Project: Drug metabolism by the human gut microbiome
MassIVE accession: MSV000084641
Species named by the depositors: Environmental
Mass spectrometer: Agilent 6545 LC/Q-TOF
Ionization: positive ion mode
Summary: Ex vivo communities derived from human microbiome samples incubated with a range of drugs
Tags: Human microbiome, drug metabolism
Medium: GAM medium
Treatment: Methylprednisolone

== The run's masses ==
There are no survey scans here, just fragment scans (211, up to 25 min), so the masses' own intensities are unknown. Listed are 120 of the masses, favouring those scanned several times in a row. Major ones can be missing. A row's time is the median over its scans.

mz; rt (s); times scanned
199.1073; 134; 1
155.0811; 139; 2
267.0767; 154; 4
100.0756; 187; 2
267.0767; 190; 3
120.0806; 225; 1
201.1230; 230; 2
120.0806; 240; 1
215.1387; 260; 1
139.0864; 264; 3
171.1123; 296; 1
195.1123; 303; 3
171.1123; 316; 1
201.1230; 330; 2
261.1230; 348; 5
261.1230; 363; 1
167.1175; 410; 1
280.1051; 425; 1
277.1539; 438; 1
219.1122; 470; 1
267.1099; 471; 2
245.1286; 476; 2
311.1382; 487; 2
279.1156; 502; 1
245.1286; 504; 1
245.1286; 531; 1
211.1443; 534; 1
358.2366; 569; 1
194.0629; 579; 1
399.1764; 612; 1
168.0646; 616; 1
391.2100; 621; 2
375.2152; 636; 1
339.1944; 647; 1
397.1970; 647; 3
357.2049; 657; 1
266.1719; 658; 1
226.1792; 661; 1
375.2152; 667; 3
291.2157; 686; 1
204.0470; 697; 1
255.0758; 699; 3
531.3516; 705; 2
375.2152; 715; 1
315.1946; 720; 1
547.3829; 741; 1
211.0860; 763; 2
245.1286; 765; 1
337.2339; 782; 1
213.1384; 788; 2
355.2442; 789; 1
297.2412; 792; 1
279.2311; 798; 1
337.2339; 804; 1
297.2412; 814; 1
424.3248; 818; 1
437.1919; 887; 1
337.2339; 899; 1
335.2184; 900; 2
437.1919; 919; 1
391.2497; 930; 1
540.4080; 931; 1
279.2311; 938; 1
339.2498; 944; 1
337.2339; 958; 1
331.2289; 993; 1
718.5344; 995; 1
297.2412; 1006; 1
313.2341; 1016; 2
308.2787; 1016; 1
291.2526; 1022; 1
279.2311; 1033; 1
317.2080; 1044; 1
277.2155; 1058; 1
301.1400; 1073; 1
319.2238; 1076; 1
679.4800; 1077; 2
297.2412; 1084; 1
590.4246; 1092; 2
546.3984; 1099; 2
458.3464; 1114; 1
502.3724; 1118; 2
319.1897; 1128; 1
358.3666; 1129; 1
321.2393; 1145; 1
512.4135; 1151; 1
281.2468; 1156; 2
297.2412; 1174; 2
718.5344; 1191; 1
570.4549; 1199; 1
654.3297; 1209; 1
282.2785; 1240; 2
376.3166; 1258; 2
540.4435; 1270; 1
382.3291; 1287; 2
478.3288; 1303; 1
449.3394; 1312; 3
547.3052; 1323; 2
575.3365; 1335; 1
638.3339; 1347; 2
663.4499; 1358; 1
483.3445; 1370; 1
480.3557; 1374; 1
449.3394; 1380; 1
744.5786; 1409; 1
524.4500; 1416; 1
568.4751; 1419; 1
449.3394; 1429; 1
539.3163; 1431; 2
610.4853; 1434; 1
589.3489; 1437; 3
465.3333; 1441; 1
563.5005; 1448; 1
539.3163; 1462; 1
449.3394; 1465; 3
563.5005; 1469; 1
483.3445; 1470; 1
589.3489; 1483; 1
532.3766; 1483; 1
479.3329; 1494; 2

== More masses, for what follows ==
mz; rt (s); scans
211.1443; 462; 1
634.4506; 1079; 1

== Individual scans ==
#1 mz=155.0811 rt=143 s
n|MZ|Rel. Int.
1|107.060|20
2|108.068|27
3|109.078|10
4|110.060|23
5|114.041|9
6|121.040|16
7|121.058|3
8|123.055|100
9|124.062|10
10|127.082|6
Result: [M+H]+ of C7H10N2O2; best candidate, uncertain: 5-(methoxymethyl)-2-methyl-1-oxidopyrazin-1-ium, COCc1c[n+]([O-])c(C)cn1. Confidence 0.54.
Annotated peaks:
123.055: C6H7N2O+ (CH4O lost)
121.040: C6H5N2O+
110.060: C6H8NO+ (CH3NO lost)
107.060: C6H7N2+ (CH4O2 lost)
Candidates for C7H10N2O2 [M+H]+, with the chance of each:
5-(methoxymethyl)-2-methyl-1-oxidopyrazin-1-ium, COCc1c[n+]([O-])c(C)cn1: 0.54
other: 0.46

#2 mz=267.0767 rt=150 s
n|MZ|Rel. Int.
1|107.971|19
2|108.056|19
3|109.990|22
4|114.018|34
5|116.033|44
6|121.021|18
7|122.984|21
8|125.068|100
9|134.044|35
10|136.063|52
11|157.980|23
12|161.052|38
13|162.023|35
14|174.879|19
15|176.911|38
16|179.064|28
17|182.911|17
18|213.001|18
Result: Ion C10H16N2NaO3S+, likely [M+Na]+ of C10H16N2O3S; structure open. Another ion of the same compound would help confirm this. Confidence 0.88.
Annotated peaks:
179.064: C9H11N2S+
125.068: C4H10N2NaO+
116.033: C4H6NO3+
114.018: C4H4NO3+
109.990: CH4NO3S+

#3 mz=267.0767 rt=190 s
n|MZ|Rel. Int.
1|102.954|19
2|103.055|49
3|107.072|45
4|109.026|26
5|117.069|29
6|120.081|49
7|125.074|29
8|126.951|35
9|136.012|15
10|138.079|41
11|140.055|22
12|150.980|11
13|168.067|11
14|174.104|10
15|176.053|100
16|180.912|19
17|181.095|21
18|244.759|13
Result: Ion C10H16N2NaO3S+, likely [M+Na]+ of C10H16N2O3S; structure open. Another ion of the same compound would help confirm this. Confidence 0.92.
Annotated peaks:
176.053: C10H10NS+
168.067: C5H14NO3S+ (C5H2NNa lost)
120.081: C8H10N+
117.069: C9H9+
109.026: C4H6NaO2+
103.055: C8H7+

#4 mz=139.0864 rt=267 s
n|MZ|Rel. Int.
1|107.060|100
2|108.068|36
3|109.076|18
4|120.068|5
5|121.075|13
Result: Ion C7H11N2O+, likely [M+H]+ of C7H10N2O; structure open. Confidence 0.98.
Annotated peaks:
121.075: C7H9N2+ (H2O lost)
109.076: C6H9N2+ (CH2O lost)
107.060: C6H7N2+ (CH4O lost)
Candidates for C7H10N2O [M+H]+, with the chance of each:
2-(3-methylpyrazin-2-yl)ethanol, Cc1nccnc1CCO: 0.09
4-(1H-imidazol-5-yl)but-3-en-1-ol, OCCC=Cc1cnc[nH]1: 0.04
2-pyrazin-2-ylpropan-1-ol, CC(CO)c1cnccn1: 0.04
other: 0.83

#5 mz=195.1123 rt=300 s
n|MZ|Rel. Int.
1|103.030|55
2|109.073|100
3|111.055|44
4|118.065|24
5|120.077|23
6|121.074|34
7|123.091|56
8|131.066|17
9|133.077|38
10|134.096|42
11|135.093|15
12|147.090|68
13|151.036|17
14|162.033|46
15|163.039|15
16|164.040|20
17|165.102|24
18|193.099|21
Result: Ion C10H15N2O2+, likely [M+H]+ of C10H14N2O2; structure open.

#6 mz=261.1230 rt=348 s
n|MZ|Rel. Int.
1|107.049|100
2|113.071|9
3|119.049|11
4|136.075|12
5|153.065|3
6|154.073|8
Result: Formula C14H16N2O3, ion [M+H]+. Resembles cyclo(tyrosyl-prolyl) (O=C1NC(Cc2ccc(O)cc2)C(=O)N2CCCC12) but not peak for peak; possibly an isomer. Belongs to Organic acids and derivatives / Carboxylic acids and derivatives.
Annotated peaks:
153.065: C7H9N2O2+
136.075: C8H10NO+
119.049: C8H7O+
113.071: C5H9N2O+
107.049: C7H7O+

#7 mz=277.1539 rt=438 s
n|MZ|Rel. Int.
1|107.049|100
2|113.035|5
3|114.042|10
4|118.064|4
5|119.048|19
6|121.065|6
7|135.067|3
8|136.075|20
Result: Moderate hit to Cyclo(Tyr-Leu), Oc1ccc(CC2NC(=O)C(CC(C)C)NC2=O)cc1; C15H20N2O3 as [M+H]+. The formula is firmer than the structure. Belongs to Carboxylic acids and derivatives.
Annotated peaks:
136.075: C8H10NO+
121.065: C8H9O+
119.048: C8H7O+
118.064: C8H8N+
113.035: C4H5N2O2+
107.049: C7H7O+

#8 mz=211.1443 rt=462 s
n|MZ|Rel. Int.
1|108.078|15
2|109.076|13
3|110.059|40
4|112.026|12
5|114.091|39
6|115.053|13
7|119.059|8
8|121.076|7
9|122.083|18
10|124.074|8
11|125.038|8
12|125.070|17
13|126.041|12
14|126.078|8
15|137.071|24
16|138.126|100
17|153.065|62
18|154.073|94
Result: Tentatively Cyclo(proline-leucine), CC(C)CC1NC(=O)C2CCCN2C1=O or a related isomer (C11H18N2O2, [M+H]+). Confidence 0.70. Likely class: Carboxylic acids and derivatives.
Annotated peaks:
153.065: C7H9N2O2+ (C4H10 lost)
138.126: C9H16N+ (C2H3NO2 lost)
137.071: C7H9N2O+ (C4H10O lost)
125.070: C6H9N2O+ (C5H10O lost)
121.076: C7H9N2+ (C4H10O2 lost)
115.053: C9H7+
114.091: C6H12NO+ (C5H7NO lost)
110.059: C6H8NO+
109.076: C6H9N2+

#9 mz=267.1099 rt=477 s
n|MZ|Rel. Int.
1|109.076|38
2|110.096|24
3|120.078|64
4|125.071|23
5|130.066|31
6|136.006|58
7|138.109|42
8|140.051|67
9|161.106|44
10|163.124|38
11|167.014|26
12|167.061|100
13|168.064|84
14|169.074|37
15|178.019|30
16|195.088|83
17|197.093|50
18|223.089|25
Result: Likely cyclo(L-Phe-D-Pro), O=C1NC(Cc2ccccc2)C(=O)N2CCCC12 or a close isomer (C14H16N2O2, [M+Na]+). Confidence 0.78. Likely class: Carboxylic acids and derivatives. Another ion of the same compound would help confirm this.
Annotated peaks:
197.093: C12H14NaO+ (C2H2N2O lost)
195.088: C11H12N2Na+ (C3H4O2 lost)
167.061: C11H7N2+
161.106: C10H13N2+
130.066: C9H8N+
125.071: C6H9N2O+
120.078: C6H11NNa+
110.096: C7H12N+
109.076: C6H9N2+

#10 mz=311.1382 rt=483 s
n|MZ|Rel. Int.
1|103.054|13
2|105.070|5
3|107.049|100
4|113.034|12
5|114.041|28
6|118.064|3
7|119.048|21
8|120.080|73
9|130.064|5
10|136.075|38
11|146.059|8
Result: Likely cyclo(L-Tyr-Phe), O=C1NC(Cc2ccc(O)cc2)C(=O)NC1Cc1ccccc1 or a close isomer (C18H18N2O3, [M+H]+). Confidence 0.75. Likely class: Carboxylic acids and derivatives.
Annotated peaks:
146.059: C9H8NO+
136.075: C8H10NO+
130.064: C9H8N+
120.080: C8H10N+
119.048: C8H7O+
113.034: C4H5N2O2+
107.049: C7H7O+
105.070: C8H9+
103.054: C8H7+

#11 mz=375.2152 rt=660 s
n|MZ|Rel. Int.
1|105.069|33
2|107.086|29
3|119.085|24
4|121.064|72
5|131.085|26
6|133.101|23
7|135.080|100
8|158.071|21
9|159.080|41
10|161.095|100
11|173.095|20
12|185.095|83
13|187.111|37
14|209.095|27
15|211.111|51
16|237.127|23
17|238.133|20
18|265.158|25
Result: Ion C22H31O5+, likely [M+H]+ of C22H30O5; structure open. Confidence 1.00. Likely class: Steroids and steroid derivatives.
Annotated peaks:
265.158: C19H21O+
211.111: C15H15O+
187.111: C13H15O+
185.095: C13H13O+
173.095: C12H13O+
161.095: C11H13O+
159.080: C11H11O+
135.080: C9H11O+
133.101: C10H13+
131.085: C10H11+
121.064: C8H9O+
119.085: C9H11+
107.086: C8H11+
105.069: C8H9+

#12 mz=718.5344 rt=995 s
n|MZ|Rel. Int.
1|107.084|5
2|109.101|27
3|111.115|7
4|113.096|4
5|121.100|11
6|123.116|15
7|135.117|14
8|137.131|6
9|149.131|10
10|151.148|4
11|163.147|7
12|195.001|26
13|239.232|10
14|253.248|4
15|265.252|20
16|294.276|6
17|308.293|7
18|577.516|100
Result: Level 3: PE 34:1 | C39H76NO8P | [M+H]+. Sum composition; the individual chains are not resolved.
Annotated peaks:
577.516: C37H69O4+
308.293: C20H38NO+
294.276: C19H36NO+
265.252: C18H33O+
163.147: C12H19+
151.148: C11H19+
149.131: C11H17+
137.131: C10H17+
135.117: C10H15+
123.116: C9H15+
121.100: C9H13+
113.096: C7H13O+
111.115: C8H15+
109.101: C8H13+
107.084: C8H11+

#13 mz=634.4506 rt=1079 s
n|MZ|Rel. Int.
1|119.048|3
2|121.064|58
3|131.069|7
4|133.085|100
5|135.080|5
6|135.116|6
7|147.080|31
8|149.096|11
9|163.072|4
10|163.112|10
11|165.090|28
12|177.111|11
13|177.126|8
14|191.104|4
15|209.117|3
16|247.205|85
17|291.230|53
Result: [M+NH4]+ of C33H60O10; best candidate, uncertain: Nonoxynol-9, CCCCCCCCCc1ccc(OCCOCCOCCOCCOCCOCCOCCOCCOCCO)cc1. Confidence 0.50. Likely class: Phenol ethers.
Annotated peaks:
291.230: C19H31O2+
247.205: C17H27O+
177.126: C12H17O+
177.111: C8H17O4+
165.090: C10H13O2+
163.112: C11H15O+
149.096: C10H13O+
147.080: C10H11O+
135.116: C10H15+
135.080: C9H11O+
133.085: C6H13O3+
131.069: C6H11O3+
121.064: C8H9O+
Candidates for C33H60O10 [M+NH4]+, with the chance of each:
Nonoxynol-9, CCCCCCCCCc1ccc(OCCOCCOCCOCCOCCOCCOCCOCCOCCO)cc1: 0.50
CCC(C)CCC(CC)c1ccc(OCCOCCOCCOCCOCCOCCOCCOCCOCCO)cc1: 0.07
CCC(C)CC(C)(CC)c1ccc(OCCOCCOCCOCCOCCOCCOCCOCCOCCO)cc1: 0.06
CCCCCCC(C)(C)c1ccc(OCCOCCOCCOCCOCCOCCOCCOCCOCCO)cc1: 0.05
other: 0.32

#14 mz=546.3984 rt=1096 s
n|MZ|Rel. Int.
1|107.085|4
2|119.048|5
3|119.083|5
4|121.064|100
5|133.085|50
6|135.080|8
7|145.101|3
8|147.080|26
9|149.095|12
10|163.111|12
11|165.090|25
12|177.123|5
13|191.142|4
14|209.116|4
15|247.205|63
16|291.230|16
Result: [M+NH4]+ of C29H52O8; best candidate, uncertain: CCCCCCCCCc1ccc(OCCOCCOCCOCCOCCOCCOCCO)cc1. Confidence 0.53.
Annotated peaks:
291.230: C19H31O2+
247.205: C17H27O+
209.116: C12H17O3+
191.142: C13H19O+
165.090: C10H13O2+
163.111: C11H15O+
149.095: C10H13O+
147.080: C10H11O+
135.080: C9H11O+
121.064: C8H9O+
119.048: C8H7O+
107.085: C8H11+
Candidates for C29H52O8 [M+NH4]+, with the chance of each:
CCCCCCCCCc1ccc(OCCOCCOCCOCCOCCOCCOCCO)cc1: 0.53
CCCCCCCCCc1ccccc1OCCOCCOCCOCCOCCOCCOCCO: 0.05
other: 0.42

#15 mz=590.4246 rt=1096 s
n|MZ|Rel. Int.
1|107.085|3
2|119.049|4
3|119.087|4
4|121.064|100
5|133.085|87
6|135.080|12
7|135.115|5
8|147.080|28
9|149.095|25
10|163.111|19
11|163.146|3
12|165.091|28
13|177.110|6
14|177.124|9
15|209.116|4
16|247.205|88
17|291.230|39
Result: Tentatively CCCCCCCCCc1ccc(OCCOCCOCCOCCOCCOCCOCCOCCO)cc1 or a related isomer (C31H56O9, [M+NH4]+). This scan alone may not settle the call. Confidence 0.51.
Annotated peaks:
291.230: C19H31O2+
247.205: C17H27O+
165.091: C10H13O2+
163.111: C11H15O+
149.095: C10H13O+
147.080: C10H11O+
135.080: C9H11O+
121.064: C8H9O+
119.049: C8H7O+
Candidates for C31H56O9 [M+NH4]+, with the chance of each:
CCCCCCCCCc1ccc(OCCOCCOCCOCCOCCOCCOCCOCCO)cc1: 0.26
CCCCCCC(C)(C)c1ccc(OCCOCCOCCOCCOCCOCCOCCOCCO)cc1: 0.05
CCC(C)CCC(CC)c1ccc(OCCOCCOCCOCCOCCOCCOCCOCCO)cc1: 0.03
CCCCC(CCCC)c1ccc(OCCOCCOCCOCCOCCOCCOCCOCCO)cc1: 0.03
CCCCCC(C)(CC)c1ccc(OCCOCCOCCOCCOCCOCCOCCOCCO)cc1: 0.03
other: 0.60

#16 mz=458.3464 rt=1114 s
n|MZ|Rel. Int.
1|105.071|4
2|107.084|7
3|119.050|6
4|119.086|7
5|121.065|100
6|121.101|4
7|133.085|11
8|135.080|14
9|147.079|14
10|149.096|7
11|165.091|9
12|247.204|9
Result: [M+NH4]+ of C25H44O6; best candidate, uncertain: CCCCCCCCCc1ccc(OCCOCCOCCOCCOCCO)cc1. Confidence 0.64.
Annotated peaks:
247.204: C17H27O+
165.091: C10H13O2+
149.096: C10H13O+
147.079: C10H11O+
135.080: C9H11O+
121.065: C8H9O+
119.086: C9H11+
119.050: C8H7O+
107.084: C8H11+
105.071: C8H9+
Candidates for C25H44O6 [M+NH4]+, with the chance of each:
CCCCCCCCCc1ccc(OCCOCCOCCOCCOCCO)cc1: 0.64
other: 0.36

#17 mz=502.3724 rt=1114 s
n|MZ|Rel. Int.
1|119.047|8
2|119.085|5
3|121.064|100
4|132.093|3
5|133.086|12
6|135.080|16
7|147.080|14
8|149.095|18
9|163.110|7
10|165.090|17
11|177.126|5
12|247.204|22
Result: [M+NH4]+ of C27H48O7; best candidate, uncertain: CCCCCCCCCc1ccc(OCCOCCOCCOCCOCCOCCO)cc1. Confidence 0.64. Likely class: Phenol ethers.
Annotated peaks:
247.204: C17H27O+
177.126: C12H17O+
165.090: C10H13O2+
163.110: C11H15O+
149.095: C10H13O+
147.080: C10H11O+
135.080: C9H11O+
121.064: C8H9O+
119.085: C9H11+
119.047: C8H7O+
Candidates for C27H48O7 [M+NH4]+, with the chance of each:
CCCCCCCCCc1ccc(OCCOCCOCCOCCOCCOCCO)cc1: 0.64
other: 0.36

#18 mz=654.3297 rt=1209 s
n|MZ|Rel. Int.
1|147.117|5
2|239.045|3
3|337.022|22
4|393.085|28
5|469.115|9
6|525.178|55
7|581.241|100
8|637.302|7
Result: Likely CC(C)(C)c1ccc(OP2(=O)OCC3(CO2)COP(=O)(Oc2ccc(C(C)(C)C)cc2C(C)(C)C)OC3)c(C(C)(C)C)c1 (C33H50O8P2, [M+NH4]+). Confidence 0.72. Likely class: Organic phosphoric acids and derivatives.
Annotated peaks:
637.302: C33H51O8P2+ (NH3 lost)
581.241: C29H43O8P2+ (C4H11N lost)
525.178: C25H35O8P2+
469.115: C21H27O8P2+
393.085: C15H23O8P2+
147.117: C11H15+
Candidates for C33H50O8P2 [M+NH4]+, with the chance of each:
CC(C)(C)c1ccc(OP2(=O)OCC3(CO2)COP(=O)(Oc2ccc(C(C)(C)C)cc2C(C)(C)C)OC3)c(C(C)(C)C)c1: 0.72
other: 0.28

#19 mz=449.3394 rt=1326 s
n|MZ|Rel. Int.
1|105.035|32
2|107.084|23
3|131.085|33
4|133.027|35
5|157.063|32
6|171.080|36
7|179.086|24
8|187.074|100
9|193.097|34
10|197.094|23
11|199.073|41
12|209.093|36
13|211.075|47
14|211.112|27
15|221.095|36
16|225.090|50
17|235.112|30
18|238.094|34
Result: Ion C31H45O2+, likely [M+H]+ of C31H44O2; structure open. Confidence 0.78. Likely class: Prenol lipids.
Annotated peaks:
235.112: C17H15O+
225.090: C15H13O2+
221.095: C16H13O+
211.112: C15H15O+
211.075: C14H11O2+
199.073: C13H11O2+
197.094: C14H13O+
187.074: C12H11O2+
179.086: C14H11+
171.080: C12H11O+
157.063: C11H9O+
133.027: C8H5O2+
131.085: C10H11+
107.084: C8H11+
Candidates, with the chance of each:
CC(=CCC1=C(C)C(=O)c2ccccc2C1=O)CCC=C(C)CCCC(C)CCCC(C)C as [M+H]+: 0.27
Phytonadione epoxide, (E,2S,3R)-, CC(=CCC12OC1(C)C(=O)c1ccccc1C2=O)CCCC(C)CCCC(C)CCCC(C)C as [M+H-H2O]+: 0.09
other: 0.64

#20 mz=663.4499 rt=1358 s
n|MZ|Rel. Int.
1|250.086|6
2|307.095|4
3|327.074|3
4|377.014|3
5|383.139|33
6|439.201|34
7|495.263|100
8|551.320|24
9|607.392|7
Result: Tentative: Tris(2,4-di-tert-butylphenyl)phosphate (C42H63O4P, [M+H]+), CC(C)(C)c1ccc(OP(=O)(Oc2ccc(C(C)(C)C)cc2C(C)(C)C)Oc2ccc(C(C)(C)C)cc2C(C)(C)C)c(C(C)(C)C)c1, or a close isomer. (Organic phosphoric acids and derivatives).
Annotated peaks:
607.392: C38H56O4P+ (C4H8 lost)
495.263: C30H40O4P+
439.201: C26H32O4P+
383.139: C22H24O4P+

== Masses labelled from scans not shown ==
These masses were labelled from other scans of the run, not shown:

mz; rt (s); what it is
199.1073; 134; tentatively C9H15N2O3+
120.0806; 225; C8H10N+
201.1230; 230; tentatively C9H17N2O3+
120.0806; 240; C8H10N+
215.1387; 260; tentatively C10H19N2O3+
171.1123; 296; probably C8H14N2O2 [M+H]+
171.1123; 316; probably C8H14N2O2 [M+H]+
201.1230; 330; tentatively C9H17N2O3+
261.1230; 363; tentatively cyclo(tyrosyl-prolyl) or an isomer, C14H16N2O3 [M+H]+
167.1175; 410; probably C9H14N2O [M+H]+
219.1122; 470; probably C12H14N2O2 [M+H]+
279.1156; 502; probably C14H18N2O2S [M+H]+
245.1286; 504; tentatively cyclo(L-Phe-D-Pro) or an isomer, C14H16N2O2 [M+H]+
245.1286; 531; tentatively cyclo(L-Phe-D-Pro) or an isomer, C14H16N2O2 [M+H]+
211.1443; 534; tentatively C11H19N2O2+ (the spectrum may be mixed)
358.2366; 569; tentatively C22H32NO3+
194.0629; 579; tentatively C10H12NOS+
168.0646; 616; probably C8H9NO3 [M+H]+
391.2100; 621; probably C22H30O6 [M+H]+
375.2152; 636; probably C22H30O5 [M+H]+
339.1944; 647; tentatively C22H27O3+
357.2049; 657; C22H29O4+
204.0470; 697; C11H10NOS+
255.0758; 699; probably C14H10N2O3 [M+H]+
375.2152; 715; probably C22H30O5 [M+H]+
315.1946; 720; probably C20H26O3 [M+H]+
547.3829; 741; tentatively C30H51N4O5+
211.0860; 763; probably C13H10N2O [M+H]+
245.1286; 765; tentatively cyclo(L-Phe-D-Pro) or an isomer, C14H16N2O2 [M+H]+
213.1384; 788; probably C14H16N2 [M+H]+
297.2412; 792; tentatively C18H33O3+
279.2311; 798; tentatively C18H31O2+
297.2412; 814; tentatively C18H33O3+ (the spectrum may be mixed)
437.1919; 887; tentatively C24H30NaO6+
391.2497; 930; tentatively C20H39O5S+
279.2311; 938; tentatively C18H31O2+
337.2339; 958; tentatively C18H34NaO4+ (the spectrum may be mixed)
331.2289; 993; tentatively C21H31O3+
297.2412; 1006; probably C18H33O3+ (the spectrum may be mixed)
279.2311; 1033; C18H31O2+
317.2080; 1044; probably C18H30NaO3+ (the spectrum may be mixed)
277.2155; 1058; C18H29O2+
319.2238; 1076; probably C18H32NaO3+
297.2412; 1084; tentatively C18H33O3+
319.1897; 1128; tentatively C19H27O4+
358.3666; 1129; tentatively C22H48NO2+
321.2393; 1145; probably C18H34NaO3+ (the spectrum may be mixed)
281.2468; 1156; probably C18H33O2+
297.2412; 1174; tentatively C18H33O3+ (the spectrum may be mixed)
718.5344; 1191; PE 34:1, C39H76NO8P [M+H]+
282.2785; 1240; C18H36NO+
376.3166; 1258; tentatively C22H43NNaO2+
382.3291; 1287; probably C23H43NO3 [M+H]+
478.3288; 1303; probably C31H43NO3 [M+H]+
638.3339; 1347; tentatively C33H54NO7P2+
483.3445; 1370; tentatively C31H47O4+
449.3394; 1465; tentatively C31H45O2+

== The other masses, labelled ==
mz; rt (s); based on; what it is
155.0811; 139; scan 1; tentatively 5-(methoxymethyl)-2-methyl-1-oxidopyrazin-1-ium, C7H10N2O2 [M+H]+
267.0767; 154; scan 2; probably C10H16N2O3S [M+Na]+
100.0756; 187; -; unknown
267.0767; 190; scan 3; probably C10H16N2O3S [M+Na]+
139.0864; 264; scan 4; probably C7H10N2O [M+H]+
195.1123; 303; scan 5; probably C10H14N2O2 [M+H]+
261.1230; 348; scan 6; tentatively cyclo(tyrosyl-prolyl) or an isomer, C14H16N2O3 [M+H]+
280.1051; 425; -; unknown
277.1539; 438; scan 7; tentatively Cyclo(Tyr-Leu) or an isomer, C15H20N2O3 [M+H]+
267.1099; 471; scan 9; likely cyclo(L-Phe-D-Pro) or an isomer, C14H16N2O2 [M+Na]+
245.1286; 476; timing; probably [M+H]+ of the molecule that gives 267.1099 (likely cyclo(L-Phe-D-Pro) or an isomer)
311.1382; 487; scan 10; likely cyclo(L-Tyr-Phe) or an isomer, C18H18N2O3 [M+H]+
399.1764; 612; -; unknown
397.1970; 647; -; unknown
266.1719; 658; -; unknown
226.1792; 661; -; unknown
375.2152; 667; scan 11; probably C22H30O5 [M+H]+
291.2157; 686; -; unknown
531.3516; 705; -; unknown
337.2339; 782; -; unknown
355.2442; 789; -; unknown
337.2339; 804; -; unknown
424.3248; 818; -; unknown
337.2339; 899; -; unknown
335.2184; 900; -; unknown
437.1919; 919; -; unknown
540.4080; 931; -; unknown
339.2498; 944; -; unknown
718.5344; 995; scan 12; PE 34:1, C39H76NO8P [M+H]+
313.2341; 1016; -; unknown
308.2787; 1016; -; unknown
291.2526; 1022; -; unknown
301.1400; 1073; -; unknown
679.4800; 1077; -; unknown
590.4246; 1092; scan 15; tentatively CCCCCCCCCc1ccc(OCCOCCOCCOCCOCCOCCOCCOCCO)cc1 or an isomer, C31H56O9 [M+NH4]+, usually a lab contaminant
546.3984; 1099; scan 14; tentatively CCCCCCCCCc1ccc(OCCOCCOCCOCCOCCOCCOCCO)cc1, C29H52O8 [M+NH4]+, usually a lab contaminant
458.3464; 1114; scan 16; tentatively CCCCCCCCCc1ccc(OCCOCCOCCOCCOCCO)cc1, C25H44O6 [M+NH4]+, usually a lab contaminant
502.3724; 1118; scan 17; tentatively CCCCCCCCCc1ccc(OCCOCCOCCOCCOCCOCCO)cc1, C27H48O7 [M+NH4]+, usually a lab contaminant
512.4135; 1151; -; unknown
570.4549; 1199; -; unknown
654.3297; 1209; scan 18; likely CC(C)(C)c1ccc(OP2(=O)OCC3(CO2)COP(=O)(Oc2ccc(C(C)(C)C)cc2C(C)(C)C)OC3)c(C(C)(C)C)c1, C33H50O8P2 [M+NH4]+, usually a lab contaminant
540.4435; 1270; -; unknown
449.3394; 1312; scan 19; probably C31H44O2 [M+H]+
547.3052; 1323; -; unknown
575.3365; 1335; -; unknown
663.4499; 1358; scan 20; tentatively Tris(2,4-di-tert-butylphenyl)phosphate or an isomer, C42H63O4P [M+H]+, usually a lab contaminant
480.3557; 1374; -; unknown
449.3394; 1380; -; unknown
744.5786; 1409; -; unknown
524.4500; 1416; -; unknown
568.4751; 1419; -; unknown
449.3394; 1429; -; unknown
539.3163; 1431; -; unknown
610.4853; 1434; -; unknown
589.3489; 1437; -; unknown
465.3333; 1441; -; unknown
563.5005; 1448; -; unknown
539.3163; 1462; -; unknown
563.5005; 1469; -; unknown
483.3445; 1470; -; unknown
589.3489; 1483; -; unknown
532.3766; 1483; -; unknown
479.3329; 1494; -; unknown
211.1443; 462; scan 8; tentatively Cyclo(proline-leucine) or an isomer, C11H18N2O2 [M+H]+
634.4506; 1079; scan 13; tentatively Nonoxynol-9, C33H60O10 [M+NH4]+, usually a lab contaminant

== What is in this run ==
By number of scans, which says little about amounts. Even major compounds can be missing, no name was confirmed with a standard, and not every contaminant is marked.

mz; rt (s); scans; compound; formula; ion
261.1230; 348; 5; tentatively cyclo(tyrosyl-prolyl) or an isomer; C14H16N2O3; [M+H]+
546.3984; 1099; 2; tentatively CCCCCCCCCc1ccc(OCCOCCOCCOCCOCCOCCOCCO)cc1, usually a lab contaminant; C29H52O8; [M+NH4]+
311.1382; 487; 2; likely cyclo(L-Tyr-Phe) or an isomer; C18H18N2O3; [M+H]+
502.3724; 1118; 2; tentatively CCCCCCCCCc1ccc(OCCOCCOCCOCCOCCOCCO)cc1, usually a lab contaminant; C27H48O7; [M+NH4]+
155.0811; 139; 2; tentatively 5-(methoxymethyl)-2-methyl-1-oxidopyrazin-1-ium; C7H10N2O2; [M+H]+
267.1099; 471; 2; likely cyclo(L-Phe-D-Pro) or an isomer; C14H16N2O2; [M+Na]+
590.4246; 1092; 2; tentatively CCCCCCCCCc1ccc(OCCOCCOCCOCCOCCOCCOCCOCCO)cc1 or an isomer, usually a lab contaminant; C31H56O9; [M+NH4]+
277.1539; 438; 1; tentatively Cyclo(Tyr-Leu) or an isomer; C15H20N2O3; [M+H]+
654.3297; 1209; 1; likely CC(C)(C)c1ccc(OP2(=O)OCC3(CO2)COP(=O)(Oc2ccc(C(C)(C)C)cc2C(C)(C)C)OC3)c(C(C)(C)C)c1, usually a lab contaminant; C33H50O8P2; [M+NH4]+
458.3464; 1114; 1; tentatively CCCCCCCCCc1ccc(OCCOCCOCCOCCOCCO)cc1, usually a lab contaminant; C25H44O6; [M+NH4]+
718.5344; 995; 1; PE 34:1; C39H76NO8P; [M+H]+
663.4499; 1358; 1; tentatively Tris(2,4-di-tert-butylphenyl)phosphate or an isomer, usually a lab contaminant; C42H63O4P; [M+H]+
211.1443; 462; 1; tentatively Cyclo(proline-leucine) or an isomer; C11H18N2O2; [M+H]+
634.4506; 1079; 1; tentatively Nonoxynol-9, usually a lab contaminant; C33H60O10; [M+NH4]+